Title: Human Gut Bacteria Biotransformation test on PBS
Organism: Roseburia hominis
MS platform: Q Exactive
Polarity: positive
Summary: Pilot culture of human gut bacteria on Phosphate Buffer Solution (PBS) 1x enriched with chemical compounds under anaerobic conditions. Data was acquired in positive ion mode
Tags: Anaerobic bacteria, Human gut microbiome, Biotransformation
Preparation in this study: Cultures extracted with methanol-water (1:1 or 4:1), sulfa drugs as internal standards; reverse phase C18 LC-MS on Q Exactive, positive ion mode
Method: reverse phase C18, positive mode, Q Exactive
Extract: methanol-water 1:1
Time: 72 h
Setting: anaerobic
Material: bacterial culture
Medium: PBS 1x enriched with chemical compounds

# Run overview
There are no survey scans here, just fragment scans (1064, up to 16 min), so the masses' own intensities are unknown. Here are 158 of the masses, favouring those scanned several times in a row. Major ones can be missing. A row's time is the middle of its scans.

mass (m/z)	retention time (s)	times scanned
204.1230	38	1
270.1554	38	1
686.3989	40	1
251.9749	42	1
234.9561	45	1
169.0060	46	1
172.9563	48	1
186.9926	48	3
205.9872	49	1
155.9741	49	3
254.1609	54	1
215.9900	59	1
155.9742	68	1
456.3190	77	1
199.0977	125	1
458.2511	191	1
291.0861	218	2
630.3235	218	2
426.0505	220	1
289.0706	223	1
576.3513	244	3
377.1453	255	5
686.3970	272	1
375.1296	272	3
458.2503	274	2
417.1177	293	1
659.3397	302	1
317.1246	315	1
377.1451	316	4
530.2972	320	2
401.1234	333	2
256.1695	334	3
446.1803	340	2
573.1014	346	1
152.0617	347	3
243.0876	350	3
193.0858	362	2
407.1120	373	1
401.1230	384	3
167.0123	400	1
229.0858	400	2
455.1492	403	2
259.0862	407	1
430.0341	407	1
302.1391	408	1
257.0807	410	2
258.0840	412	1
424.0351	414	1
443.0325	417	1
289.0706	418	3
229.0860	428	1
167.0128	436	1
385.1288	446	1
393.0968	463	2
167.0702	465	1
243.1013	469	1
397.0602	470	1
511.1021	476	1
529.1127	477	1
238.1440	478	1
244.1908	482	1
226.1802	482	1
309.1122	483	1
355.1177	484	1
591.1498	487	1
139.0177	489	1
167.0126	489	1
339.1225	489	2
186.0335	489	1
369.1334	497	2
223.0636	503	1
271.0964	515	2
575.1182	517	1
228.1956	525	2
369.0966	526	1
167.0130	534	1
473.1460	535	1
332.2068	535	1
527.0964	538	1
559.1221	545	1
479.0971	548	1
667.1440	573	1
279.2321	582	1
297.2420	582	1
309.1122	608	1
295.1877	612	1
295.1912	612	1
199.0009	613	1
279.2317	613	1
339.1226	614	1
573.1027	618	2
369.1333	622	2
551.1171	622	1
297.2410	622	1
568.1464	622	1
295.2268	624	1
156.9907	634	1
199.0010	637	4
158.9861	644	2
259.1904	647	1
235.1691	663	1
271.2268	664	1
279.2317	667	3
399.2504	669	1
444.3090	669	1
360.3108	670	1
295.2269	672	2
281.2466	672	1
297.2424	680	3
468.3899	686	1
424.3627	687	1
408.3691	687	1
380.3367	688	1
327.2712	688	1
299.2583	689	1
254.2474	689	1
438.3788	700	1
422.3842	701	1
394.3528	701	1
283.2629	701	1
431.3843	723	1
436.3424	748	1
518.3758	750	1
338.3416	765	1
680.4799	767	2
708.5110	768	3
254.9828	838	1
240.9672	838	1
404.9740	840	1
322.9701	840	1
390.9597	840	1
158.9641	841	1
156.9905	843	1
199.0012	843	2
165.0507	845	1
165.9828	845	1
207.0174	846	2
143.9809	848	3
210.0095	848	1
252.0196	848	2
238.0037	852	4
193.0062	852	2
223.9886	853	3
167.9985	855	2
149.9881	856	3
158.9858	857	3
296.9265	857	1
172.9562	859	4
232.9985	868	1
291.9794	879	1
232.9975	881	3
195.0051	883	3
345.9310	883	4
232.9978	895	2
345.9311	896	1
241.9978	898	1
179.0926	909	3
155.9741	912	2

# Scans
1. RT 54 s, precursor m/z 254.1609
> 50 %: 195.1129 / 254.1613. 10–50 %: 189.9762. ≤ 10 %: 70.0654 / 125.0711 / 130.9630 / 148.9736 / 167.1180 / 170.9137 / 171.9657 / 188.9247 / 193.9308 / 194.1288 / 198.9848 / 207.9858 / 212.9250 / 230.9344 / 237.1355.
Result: Tentatively Verpacamide A, NC(N)=NCCCC1NC(=O)C2CCCN2C1=O or a related isomer (C11H19N5O2, [M+H]+). Confidence 0.69. Class: Carboxylic acids and derivatives.
Peak assignments:
- 167.1180: C9H15N2O+ loss of C2H5N3O
- 194.1288: C10H16N3O+ loss of CH4N2O
- 195.1129: C10H15N2O2+ loss of CH5N3
- 237.1355: C11H17N4O2+ loss of NH3
- 254.1613: precursor

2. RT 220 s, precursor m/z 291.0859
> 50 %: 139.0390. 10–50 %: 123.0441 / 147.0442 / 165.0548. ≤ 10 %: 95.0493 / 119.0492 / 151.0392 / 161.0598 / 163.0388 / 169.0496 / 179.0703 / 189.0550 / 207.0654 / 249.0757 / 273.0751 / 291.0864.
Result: C15H14O6, seen as [M+H]+. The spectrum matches epicatechin, Oc1cc(O)c2c(c1)OC(c1ccc(O)c(O)c1)C(O)C2 (MSI level 2). The spectrum does not separate it from 3`,4,4`,5,7-Pentahydroxyflavan (Oc1cc(O)c2c(c1)OC(c1ccc(O)c(O)c1)CC2O).
Peak assignments:
- 95.0493: C6H7O+ loss of C9H8O5
- 119.0492: C8H7O+ loss of C7H8O5
- 123.0441: C7H7O2+ loss of C8H8O4
- 139.0390: C7H7O3+ loss of C8H8O3
- 147.0442: C9H7O2+ loss of C6H8O4
- 151.0392: C8H7O3+ loss of C7H8O3
- 161.0598: C10H9O2+ loss of C5H6O4
- 163.0388: C9H7O3+ loss of C6H8O3
- 165.0548: C9H9O3+ loss of C6H6O3
- 169.0496: C8H9O4+ loss of C7H6O2
- 179.0703: C10H11O3+ loss of C5H4O3
- 189.0550: C11H9O3+ loss of C4H6O3
- 207.0654: C11H11O4+ loss of C4H4O2
- 249.0757: C13H13O5+ loss of C2H2O
- 273.0751: C15H13O5+ loss of H2O
- 291.0864: precursor

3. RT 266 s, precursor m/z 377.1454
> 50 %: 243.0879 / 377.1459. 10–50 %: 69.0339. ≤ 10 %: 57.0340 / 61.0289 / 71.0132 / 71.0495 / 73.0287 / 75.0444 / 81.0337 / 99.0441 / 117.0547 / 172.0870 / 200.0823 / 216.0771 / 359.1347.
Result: Putatively Riboflavin (C17H20N4O6, [M+H]+): Cc1cc2nc3c(=O)[nH]c(=O)nc-3n(CC(O)C(O)C(O)CO)c2cc1C.
Peak assignments:
- 57.0340: C3H5O+
- 61.0289: C2H5O2+
- 69.0339: C4H5O+
- 71.0132: C3H3O2+
- 71.0495: C4H7O+
- 73.0287: C3H5O2+
- 75.0444: C3H7O2+
- 81.0337: C5H5O+
- 99.0441: C5H7O2+
- 117.0547: C5H9O3+
- 172.0870: C10H10N3+
- 200.0823: C11H10N3O+ loss of C6H11NO5
- 216.0771: C11H10N3O2+ loss of C6H11NO4
- 243.0879: C12H11N4O2+ from *n1c2nc(=O)[nH]c(=O)c-2nc2cc(C)c(C)cc21
- 359.1347: C17H19N4O5+ loss of H2O
- 377.1459: precursor

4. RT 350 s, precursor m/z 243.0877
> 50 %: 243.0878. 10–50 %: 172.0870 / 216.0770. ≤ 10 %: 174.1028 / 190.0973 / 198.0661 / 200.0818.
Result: C12H10N4O2, seen as [M+H]+. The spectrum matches lumichrome, Cc1cc2nc3nc(O)nc(O)c3nc2cc1C (MSI level 2).
Peak assignments:
- 172.0870: C10H10N3+ loss of C2HNO2
- 198.0661: C11H8N3O+ loss of CH3NO
- 200.0818: C11H10N3O+ loss of HNCO
- 216.0770: C11H10N3O2+ loss of HCN
- 243.0878: precursor

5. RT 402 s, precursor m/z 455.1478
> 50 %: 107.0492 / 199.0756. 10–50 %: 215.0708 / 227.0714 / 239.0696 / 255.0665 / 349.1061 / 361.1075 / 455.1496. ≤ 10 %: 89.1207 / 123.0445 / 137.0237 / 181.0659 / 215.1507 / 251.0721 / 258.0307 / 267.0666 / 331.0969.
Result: [M+H]+, C28H22O6, Oc1ccc(C=Cc2cc(O)cc3c2C(c2cc(O)cc(O)c2)C(c2ccc(O)cc2)O3)cc1, epsilon-viniferin [level 2].
Peak assignments:
- 107.0492: C7H7O+
- 123.0445: C7H7O2+
- 137.0237: C7H5O3+
- 199.0756: C13H11O2+
- 215.0708: C13H11O3+
- 227.0714: C14H11O3+
- 239.0696: C15H11O3+
- 349.1061: C21H17O5+ loss of C7H6O
- 361.1075: C22H17O5+ loss of C6H6O
- 455.1496: precursor

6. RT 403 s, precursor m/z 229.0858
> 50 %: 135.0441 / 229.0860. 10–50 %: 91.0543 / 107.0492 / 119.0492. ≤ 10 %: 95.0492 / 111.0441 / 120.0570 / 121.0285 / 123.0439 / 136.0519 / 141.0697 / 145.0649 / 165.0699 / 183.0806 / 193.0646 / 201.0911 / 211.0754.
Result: [M+H]+ of C14H12O3, probably O=C1C=C(C=Cc2ccc(O)cc2)C=C(O)C1. Confidence 0.75.
Structure candidates for C14H12O3 [M+H]+, most likely first:
- O=C1C=C(C=Cc2ccc(O)cc2)C=C(O)C1 75%
- something else 25%
Peak assignments:
- 91.0543: C7H7+ benzyl/tropylium
- 107.0492: C7H7O+ loss of C7H6O2
- 111.0441: C6H7O2+ from *C1=CC(=O)CC(O)=C1
- 119.0492: C8H7O+ from *C=Cc1ccc(O)cc1
- 135.0441: C8H7O2+ from *C=CC1=CC(=O)CC(O)=C1
- 145.0649: C10H9O+ loss of C4H4O2
- 165.0699: C13H9+ loss of CH2O2 + H2O
- 183.0806: C13H11O+ loss of CH2O2
- 193.0646: C14H9O+ loss of 2 H2O
- 211.0754: C14H11O2+ loss of H2O
- 229.0860: precursor

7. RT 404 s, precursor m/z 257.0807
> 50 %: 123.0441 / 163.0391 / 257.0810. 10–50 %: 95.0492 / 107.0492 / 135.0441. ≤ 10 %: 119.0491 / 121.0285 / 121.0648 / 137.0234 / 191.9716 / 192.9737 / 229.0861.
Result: Putatively Dihydrodaidzein (C15H12O4, [M+H]+): O=C1c2ccc(O)cc2OCC1c1ccc(O)cc1 Regioisomers cannot be ruled out by MS2.
Peak assignments:
- 95.0492: C6H7O+ from *c1ccc(O)cc1
- 107.0492: C7H7O+ loss of C8H6O3
- 121.0285: C7H5O2+ loss of C8H8O2
- 121.0648: C8H9O+ loss of C7H4O3
- 123.0441: C7H7O2+ loss of C8H6O2
- 135.0441: C8H7O2+ loss of C7H6O2
- 137.0234: C7H5O3+ loss of C8H8O
- 163.0391: C9H7O3+ from *C1COc2cc(O)ccc2C1=O
- 229.0861: C14H13O3+ loss of CO
- 257.0810: precursor

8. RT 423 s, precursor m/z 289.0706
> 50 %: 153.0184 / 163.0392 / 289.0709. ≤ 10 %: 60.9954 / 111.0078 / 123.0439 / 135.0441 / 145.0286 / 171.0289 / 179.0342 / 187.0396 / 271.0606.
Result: Level 2: Eriodictyol | C15H12O6 | [M+H]+ | c1(O)ccc(C2CC(=O)c3c(O)cc(O)cc3O2)cc1O Could also be O=C1c2cc(O)cc(O)c2OCC1c1ccc(O)c(O)c1.
Peak assignments:
- 111.0078: C5H3O3+ loss of C10H10O3
- 123.0439: C7H7O2+ loss of C8H6O4
- 135.0441: C8H7O2+ loss of C7H6O4
- 145.0286: C9H5O2+ loss of C6H8O4
- 153.0184: C7H5O4+ loss of C8H8O2
- 163.0392: C9H7O3+ loss of C6H6O3
- 171.0289: C7H7O5+ loss of C8H6O
- 179.0342: C9H7O4+ loss of C6H6O2
- 187.0396: C11H7O3+ loss of C4H6O3
- 271.0606: C15H11O5+ loss of H2O
- 289.0709: precursor

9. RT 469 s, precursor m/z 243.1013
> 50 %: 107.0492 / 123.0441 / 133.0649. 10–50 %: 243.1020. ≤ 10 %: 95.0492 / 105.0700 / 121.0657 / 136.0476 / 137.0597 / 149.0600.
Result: Putatively Equol (C15H14O3, [M+H]+): Oc1ccc(C2COc3cc(O)ccc3C2)cc1.
Peak assignments:
- 105.0700: C8H9+ loss of C7H6O3
- 107.0492: C7H7O+ hydroxybenzyl
- 121.0657: C8H9O+ loss of C7H6O2
- 123.0441: C7H7O2+ loss of C8H8O
- 133.0649: C9H9O+ loss of C6H6O2
- 137.0597: C8H9O2+ loss of C7H6O
- 149.0600: C9H9O2+ from *C1COc2cc(O)ccc2C1
- 243.1020: precursor

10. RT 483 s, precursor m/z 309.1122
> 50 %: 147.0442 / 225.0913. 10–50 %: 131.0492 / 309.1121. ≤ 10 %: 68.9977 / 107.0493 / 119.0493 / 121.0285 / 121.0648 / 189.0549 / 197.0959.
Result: Neutral formula C19H16O4 ([M+H]+); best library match Bisdemethoxycurcumin, SMILES O=C(C=Cc1ccc(O)cc1)CC(=O)C=Cc1ccc(O)cc1. Alternative with the same formula: 5-hydroxy-1,7-bis(4-hydroxyphenyl)hepta-1,4,6-trien-3-one (O=C(C=Cc1ccc(O)cc1)C=C(O)C=Cc1ccc(O)cc1).
Peak assignments:
- 68.9977: C3HO2+
- 107.0493: C7H7O+
- 119.0493: C8H7O+ loss of C11H10O3
- 121.0285: C7H5O2+ loss of C12H12O2
- 121.0648: C8H9O+ loss of C11H8O3
- 131.0492: C9H7O+ loss of C10H10O3
- 147.0442: C9H7O2+ loss of C10H10O2
- 189.0549: C11H9O3+ loss of C8H8O
- 197.0959: C14H13O+ loss of C5H4O3
- 225.0913: C15H13O2+ loss of C4H4O2
- 309.1121: precursor

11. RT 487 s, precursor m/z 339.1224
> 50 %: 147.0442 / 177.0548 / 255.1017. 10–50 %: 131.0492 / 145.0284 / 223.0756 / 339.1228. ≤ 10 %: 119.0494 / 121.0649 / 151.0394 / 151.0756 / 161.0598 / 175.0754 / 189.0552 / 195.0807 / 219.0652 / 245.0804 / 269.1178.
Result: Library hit: Demethoxycurcumin; C20H18O5; [M+H]+; COc1cc(C=CC(=O)CC(=O)C=Cc2ccc(O)cc2)ccc1O.
Peak assignments:
- 119.0494: C8H7O+ from *C=Cc1ccc(O)cc1
- 121.0649: C8H9O+ from *C=Cc1ccc(O)cc1
- 131.0492: C9H7O+
- 145.0284: C9H5O2+ loss of C11H14O3
- 147.0442: C9H7O2+ coumaroyl acylium
- 151.0394: C8H7O3+ loss of C12H12O2
- 151.0756: C9H11O2+ loss of C11H8O3
- 161.0598: C10H9O2+ from *CC(=O)C=Cc1ccc(O)cc1
- 175.0754: C11H11O2+ loss of C9H8O3
- 177.0548: C10H9O3+ feruloyl acylium
- 189.0552: C11H9O3+ loss of C9H10O2
- 195.0807: C14H11O+ loss of C6H8O4
- 219.0652: C12H11O4+ from *C(=O)CC(=O)C=Cc1ccc(O)c(OC)c1
- 223.0756: C15H11O2+ loss of C5H8O3
- 255.1017: C16H15O3+ loss of C4H4O2
- 269.1178: C17H17O3+ loss of C3H2O2
- 339.1228: precursor

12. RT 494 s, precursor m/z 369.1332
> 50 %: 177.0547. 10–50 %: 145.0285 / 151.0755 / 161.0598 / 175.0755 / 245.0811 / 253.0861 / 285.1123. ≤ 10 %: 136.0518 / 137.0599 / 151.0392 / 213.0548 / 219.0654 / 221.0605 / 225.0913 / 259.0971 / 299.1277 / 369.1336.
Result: [M+H]+ of curcumin (C21H20O6); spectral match. COc1cc(C=CC(=O)CC(=O)C=Cc2ccc(O)c(OC)c2)ccc1O Could also be COc1ccc(C=CC(=O)CC(=O)C=Cc2cccc(O)c2OC)cc1O.
Peak assignments:
- 137.0599: C8H9O2+
- 145.0285: C9H5O2+
- 151.0392: C8H7O3+
- 151.0755: C9H11O2+
- 161.0598: C10H9O2+
- 175.0755: C11H11O2+ loss of C10H10O4
- 177.0547: C10H9O3+ loss of C11H12O3
- 213.0548: C13H9O3+ loss of C8H12O3
- 219.0654: C12H11O4+ loss of C9H10O2
- 221.0605: C15H9O2+ loss of C6H12O4
- 225.0913: C15H13O2+ loss of C6H8O4
- 245.0811: C14H13O4+ loss of C7H8O2
- 253.0861: C16H13O3+ loss of C5H8O3
- 259.0971: C15H15O4+ loss of C6H6O2
- 285.1123: C17H17O4+ loss of C4H4O2
- 299.1277: C18H19O4+ loss of C3H2O2
- 369.1336: precursor

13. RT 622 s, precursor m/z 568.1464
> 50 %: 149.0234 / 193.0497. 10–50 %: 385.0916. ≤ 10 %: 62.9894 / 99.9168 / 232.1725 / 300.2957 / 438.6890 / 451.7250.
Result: Tentatively O=C(O)c1ccc(C(=O)OCCOC(=O)c2ccc(C(=O)OCCOC(=O)c3ccc(C(=O)O)cc3)cc2)cc1 or a related isomer (C28H22O12, [M+NH4]+). Confidence 0.51.
Structure candidates for C28H22O12 [M+NH4]+, most likely first:
- O=C(O)c1ccc(C(=O)OCCOC(=O)c2ccc(C(=O)OCCOC(=O)c3ccc(C(=O)O)cc3)cc2)cc1 35%
- O=C(O)c1ccccc1C(=O)OCCOC(=O)c1ccccc1C(=O)OCCOC(=O)c1ccccc1C(=O)O (in silico) 4%
- something else 61%
Peak assignments:
- 149.0234: C8H5O3+
- 193.0497: C10H9O4+
- 385.0916: C20H17O8+ loss of C8H9NO4

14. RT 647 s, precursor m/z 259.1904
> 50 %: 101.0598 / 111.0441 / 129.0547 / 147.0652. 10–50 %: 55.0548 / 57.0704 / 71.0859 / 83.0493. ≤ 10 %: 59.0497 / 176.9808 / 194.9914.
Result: [M+H]+ of C14H26O4; probably Mono(2-ethylhexyl) adipate, CCCCC(CC)COC(=O)CCCCC(=O)O or a near isomer. Confidence 0.83. Class: Fatty Acyls.
Structure candidates for C14H26O4 [M+H]+, most likely first:
- Mono(2-ethylhexyl) adipate, CCCCC(CC)COC(=O)CCCCC(=O)O 40%
- Diisobutyl adipate, CC(C)COC(=O)CCCCC(=O)OCC(C)C 4%
- something else 56%
Peak assignments:
- 55.0548: C4H7+
- 57.0704: C4H9+
- 71.0859: C5H11+ loss of C9H16O4
- 83.0493: C5H7O+ loss of C9H20O3
- 101.0598: C5H9O2+ loss of C9H18O2
- 111.0441: C6H7O2+
- 129.0547: C6H9O3+ loss of C8H18O
- 147.0652: C6H11O4+ loss of C8H16

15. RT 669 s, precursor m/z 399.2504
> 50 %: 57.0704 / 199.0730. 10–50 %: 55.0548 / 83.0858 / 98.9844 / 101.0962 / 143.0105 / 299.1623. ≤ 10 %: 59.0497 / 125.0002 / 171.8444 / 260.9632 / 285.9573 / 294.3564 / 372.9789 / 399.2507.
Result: Best structure, with high confidence: Tri(butoxyethyl)phosphate, CCCCOCCOP(=O)(OCCOCCCC)OCCOCCCC (C18H39O7P, [M+H]+). Confidence 0.97.
Structure candidates for C18H39O7P [M+H]+, most likely first:
- Tri(butoxyethyl)phosphate, CCCCOCCOP(=O)(OCCOCCCC)OCCOCCCC 97%
- something else 3%
Peak assignments:
- 55.0548: C4H7+
- 57.0704: C4H9+ from *CCCC
- 59.0497: C3H7O+
- 83.0858: C6H11+
- 98.9844: H4O4P+
- 101.0962: C6H13O+ from *CCOCCCC
- 143.0105: C2H8O5P+
- 199.0730: C6H16O5P+
- 299.1623: C12H28O6P+ from *OP(=O)(OCCOCCCC)OCCOCCCC
- 399.2507: precursor

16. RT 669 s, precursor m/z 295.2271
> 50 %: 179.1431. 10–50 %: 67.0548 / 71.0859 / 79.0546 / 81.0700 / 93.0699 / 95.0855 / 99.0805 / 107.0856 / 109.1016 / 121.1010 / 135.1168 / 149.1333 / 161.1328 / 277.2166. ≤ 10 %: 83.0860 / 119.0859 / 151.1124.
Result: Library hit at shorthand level: FA 18:3;O | C18H30O3 | [M+H]+.
Peak assignments:
- 67.0548: C5H7+
- 71.0859: C5H11+
- 79.0546: C6H7+
- 81.0700: C6H9+
- 83.0860: C6H11+
- 93.0699: C7H9+
- 95.0855: C7H11+
- 99.0805: C6H11O+ loss of C12H20O2
- 107.0856: C8H11+ loss of C10H20O3
- 109.1016: C8H13+ loss of C10H18O3
- 119.0859: C9H11+ loss of C9H20O3
- 121.1010: C9H13+ loss of C9H18O3
- 135.1168: C10H15+ loss of C8H16O3
- 149.1333: C11H17+ loss of C7H14O3
- 151.1124: C10H15O+ loss of C8H16O2
- 161.1328: C12H17+ loss of C6H14O3
- 179.1431: C12H19O+ loss of C6H12O2
- 277.2166: C18H29O2+ loss of H2O

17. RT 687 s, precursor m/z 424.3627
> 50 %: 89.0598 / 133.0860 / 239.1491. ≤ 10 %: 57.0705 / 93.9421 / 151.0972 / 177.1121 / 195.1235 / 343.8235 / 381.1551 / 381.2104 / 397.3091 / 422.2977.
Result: [M+NH4]+ of C22H46O6; probably Laureth-5, CCCCCCCCCCCCOCCOCCOCCOCCOCCO or a near isomer. Confidence 0.77.
Structure candidates for C22H46O6 [M+NH4]+, most likely first:
- Laureth-5, CCCCCCCCCCCCOCCOCCOCCOCCOCCO 49%
- CCCCCCCCCCC(C)OCCOCCOCCOCCOCCO 17%
- CCCCCCCCCC(CC)OCCOCCOCCOCCOCCO 9%
- CCCCCCCC(CCCC)OCCOCCOCCOCCOCCO 4%
- something else 21%
Peak assignments:
- 151.0972: C6H15O4+
- 195.1235: C8H19O5+
- 239.1491: C10H23O6+ loss of C12H27N

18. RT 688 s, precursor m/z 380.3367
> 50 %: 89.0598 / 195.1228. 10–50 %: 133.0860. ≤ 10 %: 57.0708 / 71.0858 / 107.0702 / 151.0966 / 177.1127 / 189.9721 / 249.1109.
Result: Tentatively 3,6,9,12-Tetraoxatetracosan-1-ol, CCCCCCCCCCCCOCCOCCOCCOCCO or a related isomer (C20H42O5, [M+NH4]+). Confidence 0.69. Class: Organooxygen compounds.
Peak assignments:
- 107.0702: C4H11O3+
- 151.0966: C6H15O4+
- 195.1228: C8H19O5+ loss of C12H27N

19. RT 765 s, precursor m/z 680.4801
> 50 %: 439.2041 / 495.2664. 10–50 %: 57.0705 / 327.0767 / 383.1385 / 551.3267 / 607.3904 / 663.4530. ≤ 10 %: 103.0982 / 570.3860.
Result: [M+NH4]+ of C42H63O4P, probably Tris(2,4-di-tert-butylphenyl)phosphate, CC(C)(C)c1ccc(OP(=O)(Oc2ccc(C(C)(C)C)cc2C(C)(C)C)Oc2ccc(C(C)(C)C)cc2C(C)(C)C)c(C(C)(C)C)c1. Confidence 0.84.
Structure candidates for C42H63O4P [M+NH4]+, most likely first:
- Tris(2,4-di-tert-butylphenyl)phosphate, CC(C)(C)c1ccc(OP(=O)(Oc2ccc(C(C)(C)C)cc2C(C)(C)C)Oc2ccc(C(C)(C)C)cc2C(C)(C)C)c(C(C)(C)C)c1 84%
- something else 16%
Peak assignments:
- 57.0705: C4H9+ from *C(C)(C)C
- 439.2041: C26H32O4P+
- 495.2664: C30H40O4P+ loss of C12H27N
- 607.3904: C38H56O4P+ loss of C4H11N
- 663.4530: C42H64O4P+ loss of NH3

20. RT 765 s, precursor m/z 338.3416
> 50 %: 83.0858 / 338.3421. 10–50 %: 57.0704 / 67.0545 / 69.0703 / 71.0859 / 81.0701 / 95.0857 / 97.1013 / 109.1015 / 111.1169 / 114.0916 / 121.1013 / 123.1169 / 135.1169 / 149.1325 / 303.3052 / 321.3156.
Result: [M+H]+ of FA 22:1 amide, C22H43NO; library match, given at the level the spectrum supports.
Peak assignments:
- 57.0704: C4H9+
- 67.0545: C5H7+
- 69.0703: C5H9+
- 71.0859: C5H11+
- 81.0701: C6H9+
- 83.0858: C6H11+
- 95.0857: C7H11+
- 97.1013: C7H13+
- 109.1015: C8H13+
- 111.1169: C8H15+
- 114.0916: C6H12NO+
- 121.1013: C9H13+
- 123.1169: C9H15+
- 135.1169: C10H15+
- 149.1325: C11H17+
- 303.3052: C22H39+ loss of H2O + NH3
- 321.3156: C22H41O+ loss of NH3
- 338.3421: precursor

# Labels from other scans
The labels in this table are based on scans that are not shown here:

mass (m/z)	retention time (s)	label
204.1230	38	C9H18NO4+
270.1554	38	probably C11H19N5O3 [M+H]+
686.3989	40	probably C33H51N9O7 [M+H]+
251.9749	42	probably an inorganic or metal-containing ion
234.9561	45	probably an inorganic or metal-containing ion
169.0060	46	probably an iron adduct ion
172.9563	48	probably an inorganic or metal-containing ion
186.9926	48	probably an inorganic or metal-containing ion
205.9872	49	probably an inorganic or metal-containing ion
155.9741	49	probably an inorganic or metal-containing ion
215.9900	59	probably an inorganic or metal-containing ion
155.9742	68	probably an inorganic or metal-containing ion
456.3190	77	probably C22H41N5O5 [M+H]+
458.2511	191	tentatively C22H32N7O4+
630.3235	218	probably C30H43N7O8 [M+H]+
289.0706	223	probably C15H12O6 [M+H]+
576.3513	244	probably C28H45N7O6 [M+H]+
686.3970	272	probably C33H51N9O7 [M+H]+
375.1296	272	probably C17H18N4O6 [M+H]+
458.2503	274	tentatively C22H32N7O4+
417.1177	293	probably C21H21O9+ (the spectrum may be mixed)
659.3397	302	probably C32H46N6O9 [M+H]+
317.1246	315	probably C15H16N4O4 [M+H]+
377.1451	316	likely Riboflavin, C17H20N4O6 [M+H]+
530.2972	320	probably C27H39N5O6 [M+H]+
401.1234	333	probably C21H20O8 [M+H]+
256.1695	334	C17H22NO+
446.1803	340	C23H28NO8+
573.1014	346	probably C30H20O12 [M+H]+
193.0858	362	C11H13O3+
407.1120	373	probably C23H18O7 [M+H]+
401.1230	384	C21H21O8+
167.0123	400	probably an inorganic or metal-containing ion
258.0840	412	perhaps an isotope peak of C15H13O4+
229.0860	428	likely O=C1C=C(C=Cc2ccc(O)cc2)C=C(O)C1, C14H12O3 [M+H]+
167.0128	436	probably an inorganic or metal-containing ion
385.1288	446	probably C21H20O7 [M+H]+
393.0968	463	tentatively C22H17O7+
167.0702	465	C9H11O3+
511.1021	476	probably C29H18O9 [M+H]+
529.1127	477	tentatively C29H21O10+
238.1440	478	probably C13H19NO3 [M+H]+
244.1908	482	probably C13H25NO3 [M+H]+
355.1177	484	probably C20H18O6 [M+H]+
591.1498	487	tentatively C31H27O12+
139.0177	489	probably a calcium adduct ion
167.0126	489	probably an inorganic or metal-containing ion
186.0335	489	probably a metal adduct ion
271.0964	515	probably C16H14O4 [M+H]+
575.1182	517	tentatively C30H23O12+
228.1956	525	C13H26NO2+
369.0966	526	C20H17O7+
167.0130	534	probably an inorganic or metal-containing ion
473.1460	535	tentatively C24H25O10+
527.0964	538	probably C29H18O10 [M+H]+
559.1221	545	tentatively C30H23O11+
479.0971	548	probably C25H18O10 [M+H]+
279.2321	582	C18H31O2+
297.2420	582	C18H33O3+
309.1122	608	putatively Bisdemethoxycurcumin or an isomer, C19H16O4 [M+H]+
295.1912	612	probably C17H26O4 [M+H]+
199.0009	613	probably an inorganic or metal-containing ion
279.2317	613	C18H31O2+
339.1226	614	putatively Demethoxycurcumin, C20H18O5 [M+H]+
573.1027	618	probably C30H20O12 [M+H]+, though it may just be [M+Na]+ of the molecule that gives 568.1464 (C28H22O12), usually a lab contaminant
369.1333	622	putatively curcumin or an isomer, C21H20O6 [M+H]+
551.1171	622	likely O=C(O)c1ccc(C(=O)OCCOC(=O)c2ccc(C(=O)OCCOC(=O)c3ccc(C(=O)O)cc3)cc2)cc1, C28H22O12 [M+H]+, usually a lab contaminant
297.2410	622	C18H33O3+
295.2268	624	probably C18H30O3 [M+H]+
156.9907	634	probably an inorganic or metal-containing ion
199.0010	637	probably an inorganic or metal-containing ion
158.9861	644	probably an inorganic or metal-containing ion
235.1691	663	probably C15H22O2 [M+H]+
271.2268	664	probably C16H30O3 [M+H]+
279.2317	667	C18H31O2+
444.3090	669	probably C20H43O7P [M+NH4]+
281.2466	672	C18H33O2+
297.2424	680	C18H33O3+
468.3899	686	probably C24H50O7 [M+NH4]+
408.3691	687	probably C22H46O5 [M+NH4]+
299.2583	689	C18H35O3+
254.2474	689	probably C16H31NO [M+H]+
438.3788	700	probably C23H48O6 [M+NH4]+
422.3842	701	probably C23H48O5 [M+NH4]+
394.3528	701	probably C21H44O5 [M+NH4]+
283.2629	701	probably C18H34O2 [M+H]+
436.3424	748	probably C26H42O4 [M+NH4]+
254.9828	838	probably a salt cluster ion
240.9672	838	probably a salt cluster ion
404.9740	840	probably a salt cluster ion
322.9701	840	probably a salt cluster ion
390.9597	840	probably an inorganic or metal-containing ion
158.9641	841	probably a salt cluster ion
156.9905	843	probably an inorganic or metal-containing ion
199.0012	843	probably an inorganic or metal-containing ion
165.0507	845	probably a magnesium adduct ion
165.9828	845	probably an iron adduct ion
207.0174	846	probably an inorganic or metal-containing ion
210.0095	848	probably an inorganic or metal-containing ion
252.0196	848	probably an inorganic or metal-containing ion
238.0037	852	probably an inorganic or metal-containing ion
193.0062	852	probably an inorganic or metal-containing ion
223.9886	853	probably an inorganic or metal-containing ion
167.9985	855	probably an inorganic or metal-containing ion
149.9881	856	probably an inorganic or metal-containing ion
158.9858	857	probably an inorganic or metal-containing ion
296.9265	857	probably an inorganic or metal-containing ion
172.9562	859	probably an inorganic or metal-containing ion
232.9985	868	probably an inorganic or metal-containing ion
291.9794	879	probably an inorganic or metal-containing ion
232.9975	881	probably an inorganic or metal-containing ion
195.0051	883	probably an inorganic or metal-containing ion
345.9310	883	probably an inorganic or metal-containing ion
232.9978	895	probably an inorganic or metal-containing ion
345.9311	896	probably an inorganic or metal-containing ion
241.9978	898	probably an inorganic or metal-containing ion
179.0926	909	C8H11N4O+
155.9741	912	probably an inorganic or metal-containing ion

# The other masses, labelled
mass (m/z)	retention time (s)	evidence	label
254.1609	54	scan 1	tentatively Verpacamide A or an isomer, C11H19N5O2 [M+H]+
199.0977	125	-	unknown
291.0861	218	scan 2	putatively epicatechin or an isomer, C15H14O6 [M+H]+
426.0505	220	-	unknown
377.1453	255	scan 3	putatively Riboflavin, C17H20N4O6 [M+H]+
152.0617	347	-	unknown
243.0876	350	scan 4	putatively lumichrome, C12H10N4O2 [M+H]+
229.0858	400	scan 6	likely O=C1C=C(C=Cc2ccc(O)cc2)C=C(O)C1, C14H12O3 [M+H]+
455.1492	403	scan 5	putatively epsilon-viniferin, C28H22O6 [M+H]+
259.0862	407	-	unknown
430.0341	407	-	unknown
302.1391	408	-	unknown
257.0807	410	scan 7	putatively Dihydrodaidzein, C15H12O4 [M+H]+
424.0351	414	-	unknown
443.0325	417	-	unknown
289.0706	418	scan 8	putatively Eriodictyol or an isomer, C15H12O6 [M+H]+
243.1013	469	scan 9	putatively Equol, C15H14O3 [M+H]+
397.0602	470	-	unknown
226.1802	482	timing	probably [M+H-H2O]+ of the molecule that gives 244.1908 (C13H25NO3)
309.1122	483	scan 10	putatively Bisdemethoxycurcumin or an isomer, C19H16O4 [M+H]+
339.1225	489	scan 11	putatively Demethoxycurcumin, C20H18O5 [M+H]+
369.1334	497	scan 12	putatively curcumin or an isomer, C21H20O6 [M+H]+
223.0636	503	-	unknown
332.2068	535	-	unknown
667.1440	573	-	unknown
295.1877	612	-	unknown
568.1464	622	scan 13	tentatively O=C(O)c1ccc(C(=O)OCCOC(=O)c2ccc(C(=O)OCCOC(=O)c3ccc(C(=O)O)cc3)cc2)cc1 or an isomer, C28H22O12 [M+NH4]+, usually a lab contaminant
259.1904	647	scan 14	likely Mono(2-ethylhexyl) adipate or an isomer, C14H26O4 [M+H]+, usually a lab contaminant
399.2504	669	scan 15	Tri(butoxyethyl)phosphate, C18H39O7P [M+H]+, usually a lab contaminant
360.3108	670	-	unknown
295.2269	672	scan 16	putatively FA 18:3;O, C18H30O3 [M+H]+
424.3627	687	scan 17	likely Laureth-5 or an isomer, C22H46O6 [M+NH4]+, usually a lab contaminant
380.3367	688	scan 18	tentatively 3,6,9,12-Tetraoxatetracosan-1-ol or an isomer, C20H42O5 [M+NH4]+, usually a lab contaminant
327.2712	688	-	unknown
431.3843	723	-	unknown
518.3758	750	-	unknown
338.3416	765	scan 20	putatively FA 22:1 amide, C22H43NO [M+H]+, usually a lab contaminant
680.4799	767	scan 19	likely Tris(2,4-di-tert-butylphenyl)phosphate, C42H63O4P [M+NH4]+, usually a lab contaminant
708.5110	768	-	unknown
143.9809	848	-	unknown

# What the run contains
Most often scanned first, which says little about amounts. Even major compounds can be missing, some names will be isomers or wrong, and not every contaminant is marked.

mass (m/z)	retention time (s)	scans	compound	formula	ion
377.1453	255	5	putatively Riboflavin	C17H20N4O6	[M+H]+
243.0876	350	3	putatively lumichrome	C12H10N4O2	[M+H]+
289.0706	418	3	putatively Eriodictyol or an isomer	C15H12O6	[M+H]+
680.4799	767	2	likely Tris(2,4-di-tert-butylphenyl)phosphate, usually a lab contaminant	C42H63O4P	[M+NH4]+
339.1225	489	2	putatively Demethoxycurcumin	C20H18O5	[M+H]+
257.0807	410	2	putatively Dihydrodaidzein	C15H12O4	[M+H]+
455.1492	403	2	putatively epsilon-viniferin	C28H22O6	[M+H]+
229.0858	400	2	likely O=C1C=C(C=Cc2ccc(O)cc2)C=C(O)C1	C14H12O3	[M+H]+
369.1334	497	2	putatively curcumin or an isomer	C21H20O6	[M+H]+
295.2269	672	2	putatively FA 18:3;O	C18H30O3	[M+H]+
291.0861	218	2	putatively epicatechin or an isomer	C15H14O6	[M+H]+
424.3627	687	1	likely Laureth-5 or an isomer, usually a lab contaminant	C22H46O6	[M+NH4]+
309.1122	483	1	putatively Bisdemethoxycurcumin or an isomer	C19H16O4	[M+H]+
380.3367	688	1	tentatively 3,6,9,12-Tetraoxatetracosan-1-ol or an isomer, usually a lab contaminant	C20H42O5	[M+NH4]+
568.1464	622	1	tentatively O=C(O)c1ccc(C(=O)OCCOC(=O)c2ccc(C(=O)OCCOC(=O)c3ccc(C(=O)O)cc3)cc2)cc1 or an isomer, usually a lab contaminant	C28H22O12	[M+NH4]+
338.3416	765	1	putatively FA 22:1 amide, usually a lab contaminant	C22H43NO	[M+H]+
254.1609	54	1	tentatively Verpacamide A or an isomer	C11H19N5O2	[M+H]+
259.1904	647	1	likely Mono(2-ethylhexyl) adipate or an isomer, usually a lab contaminant	C14H26O4	[M+H]+
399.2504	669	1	Tri(butoxyethyl)phosphate, usually a lab contaminant	C18H39O7P	[M+H]+
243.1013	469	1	putatively Equol	C15H14O3	[M+H]+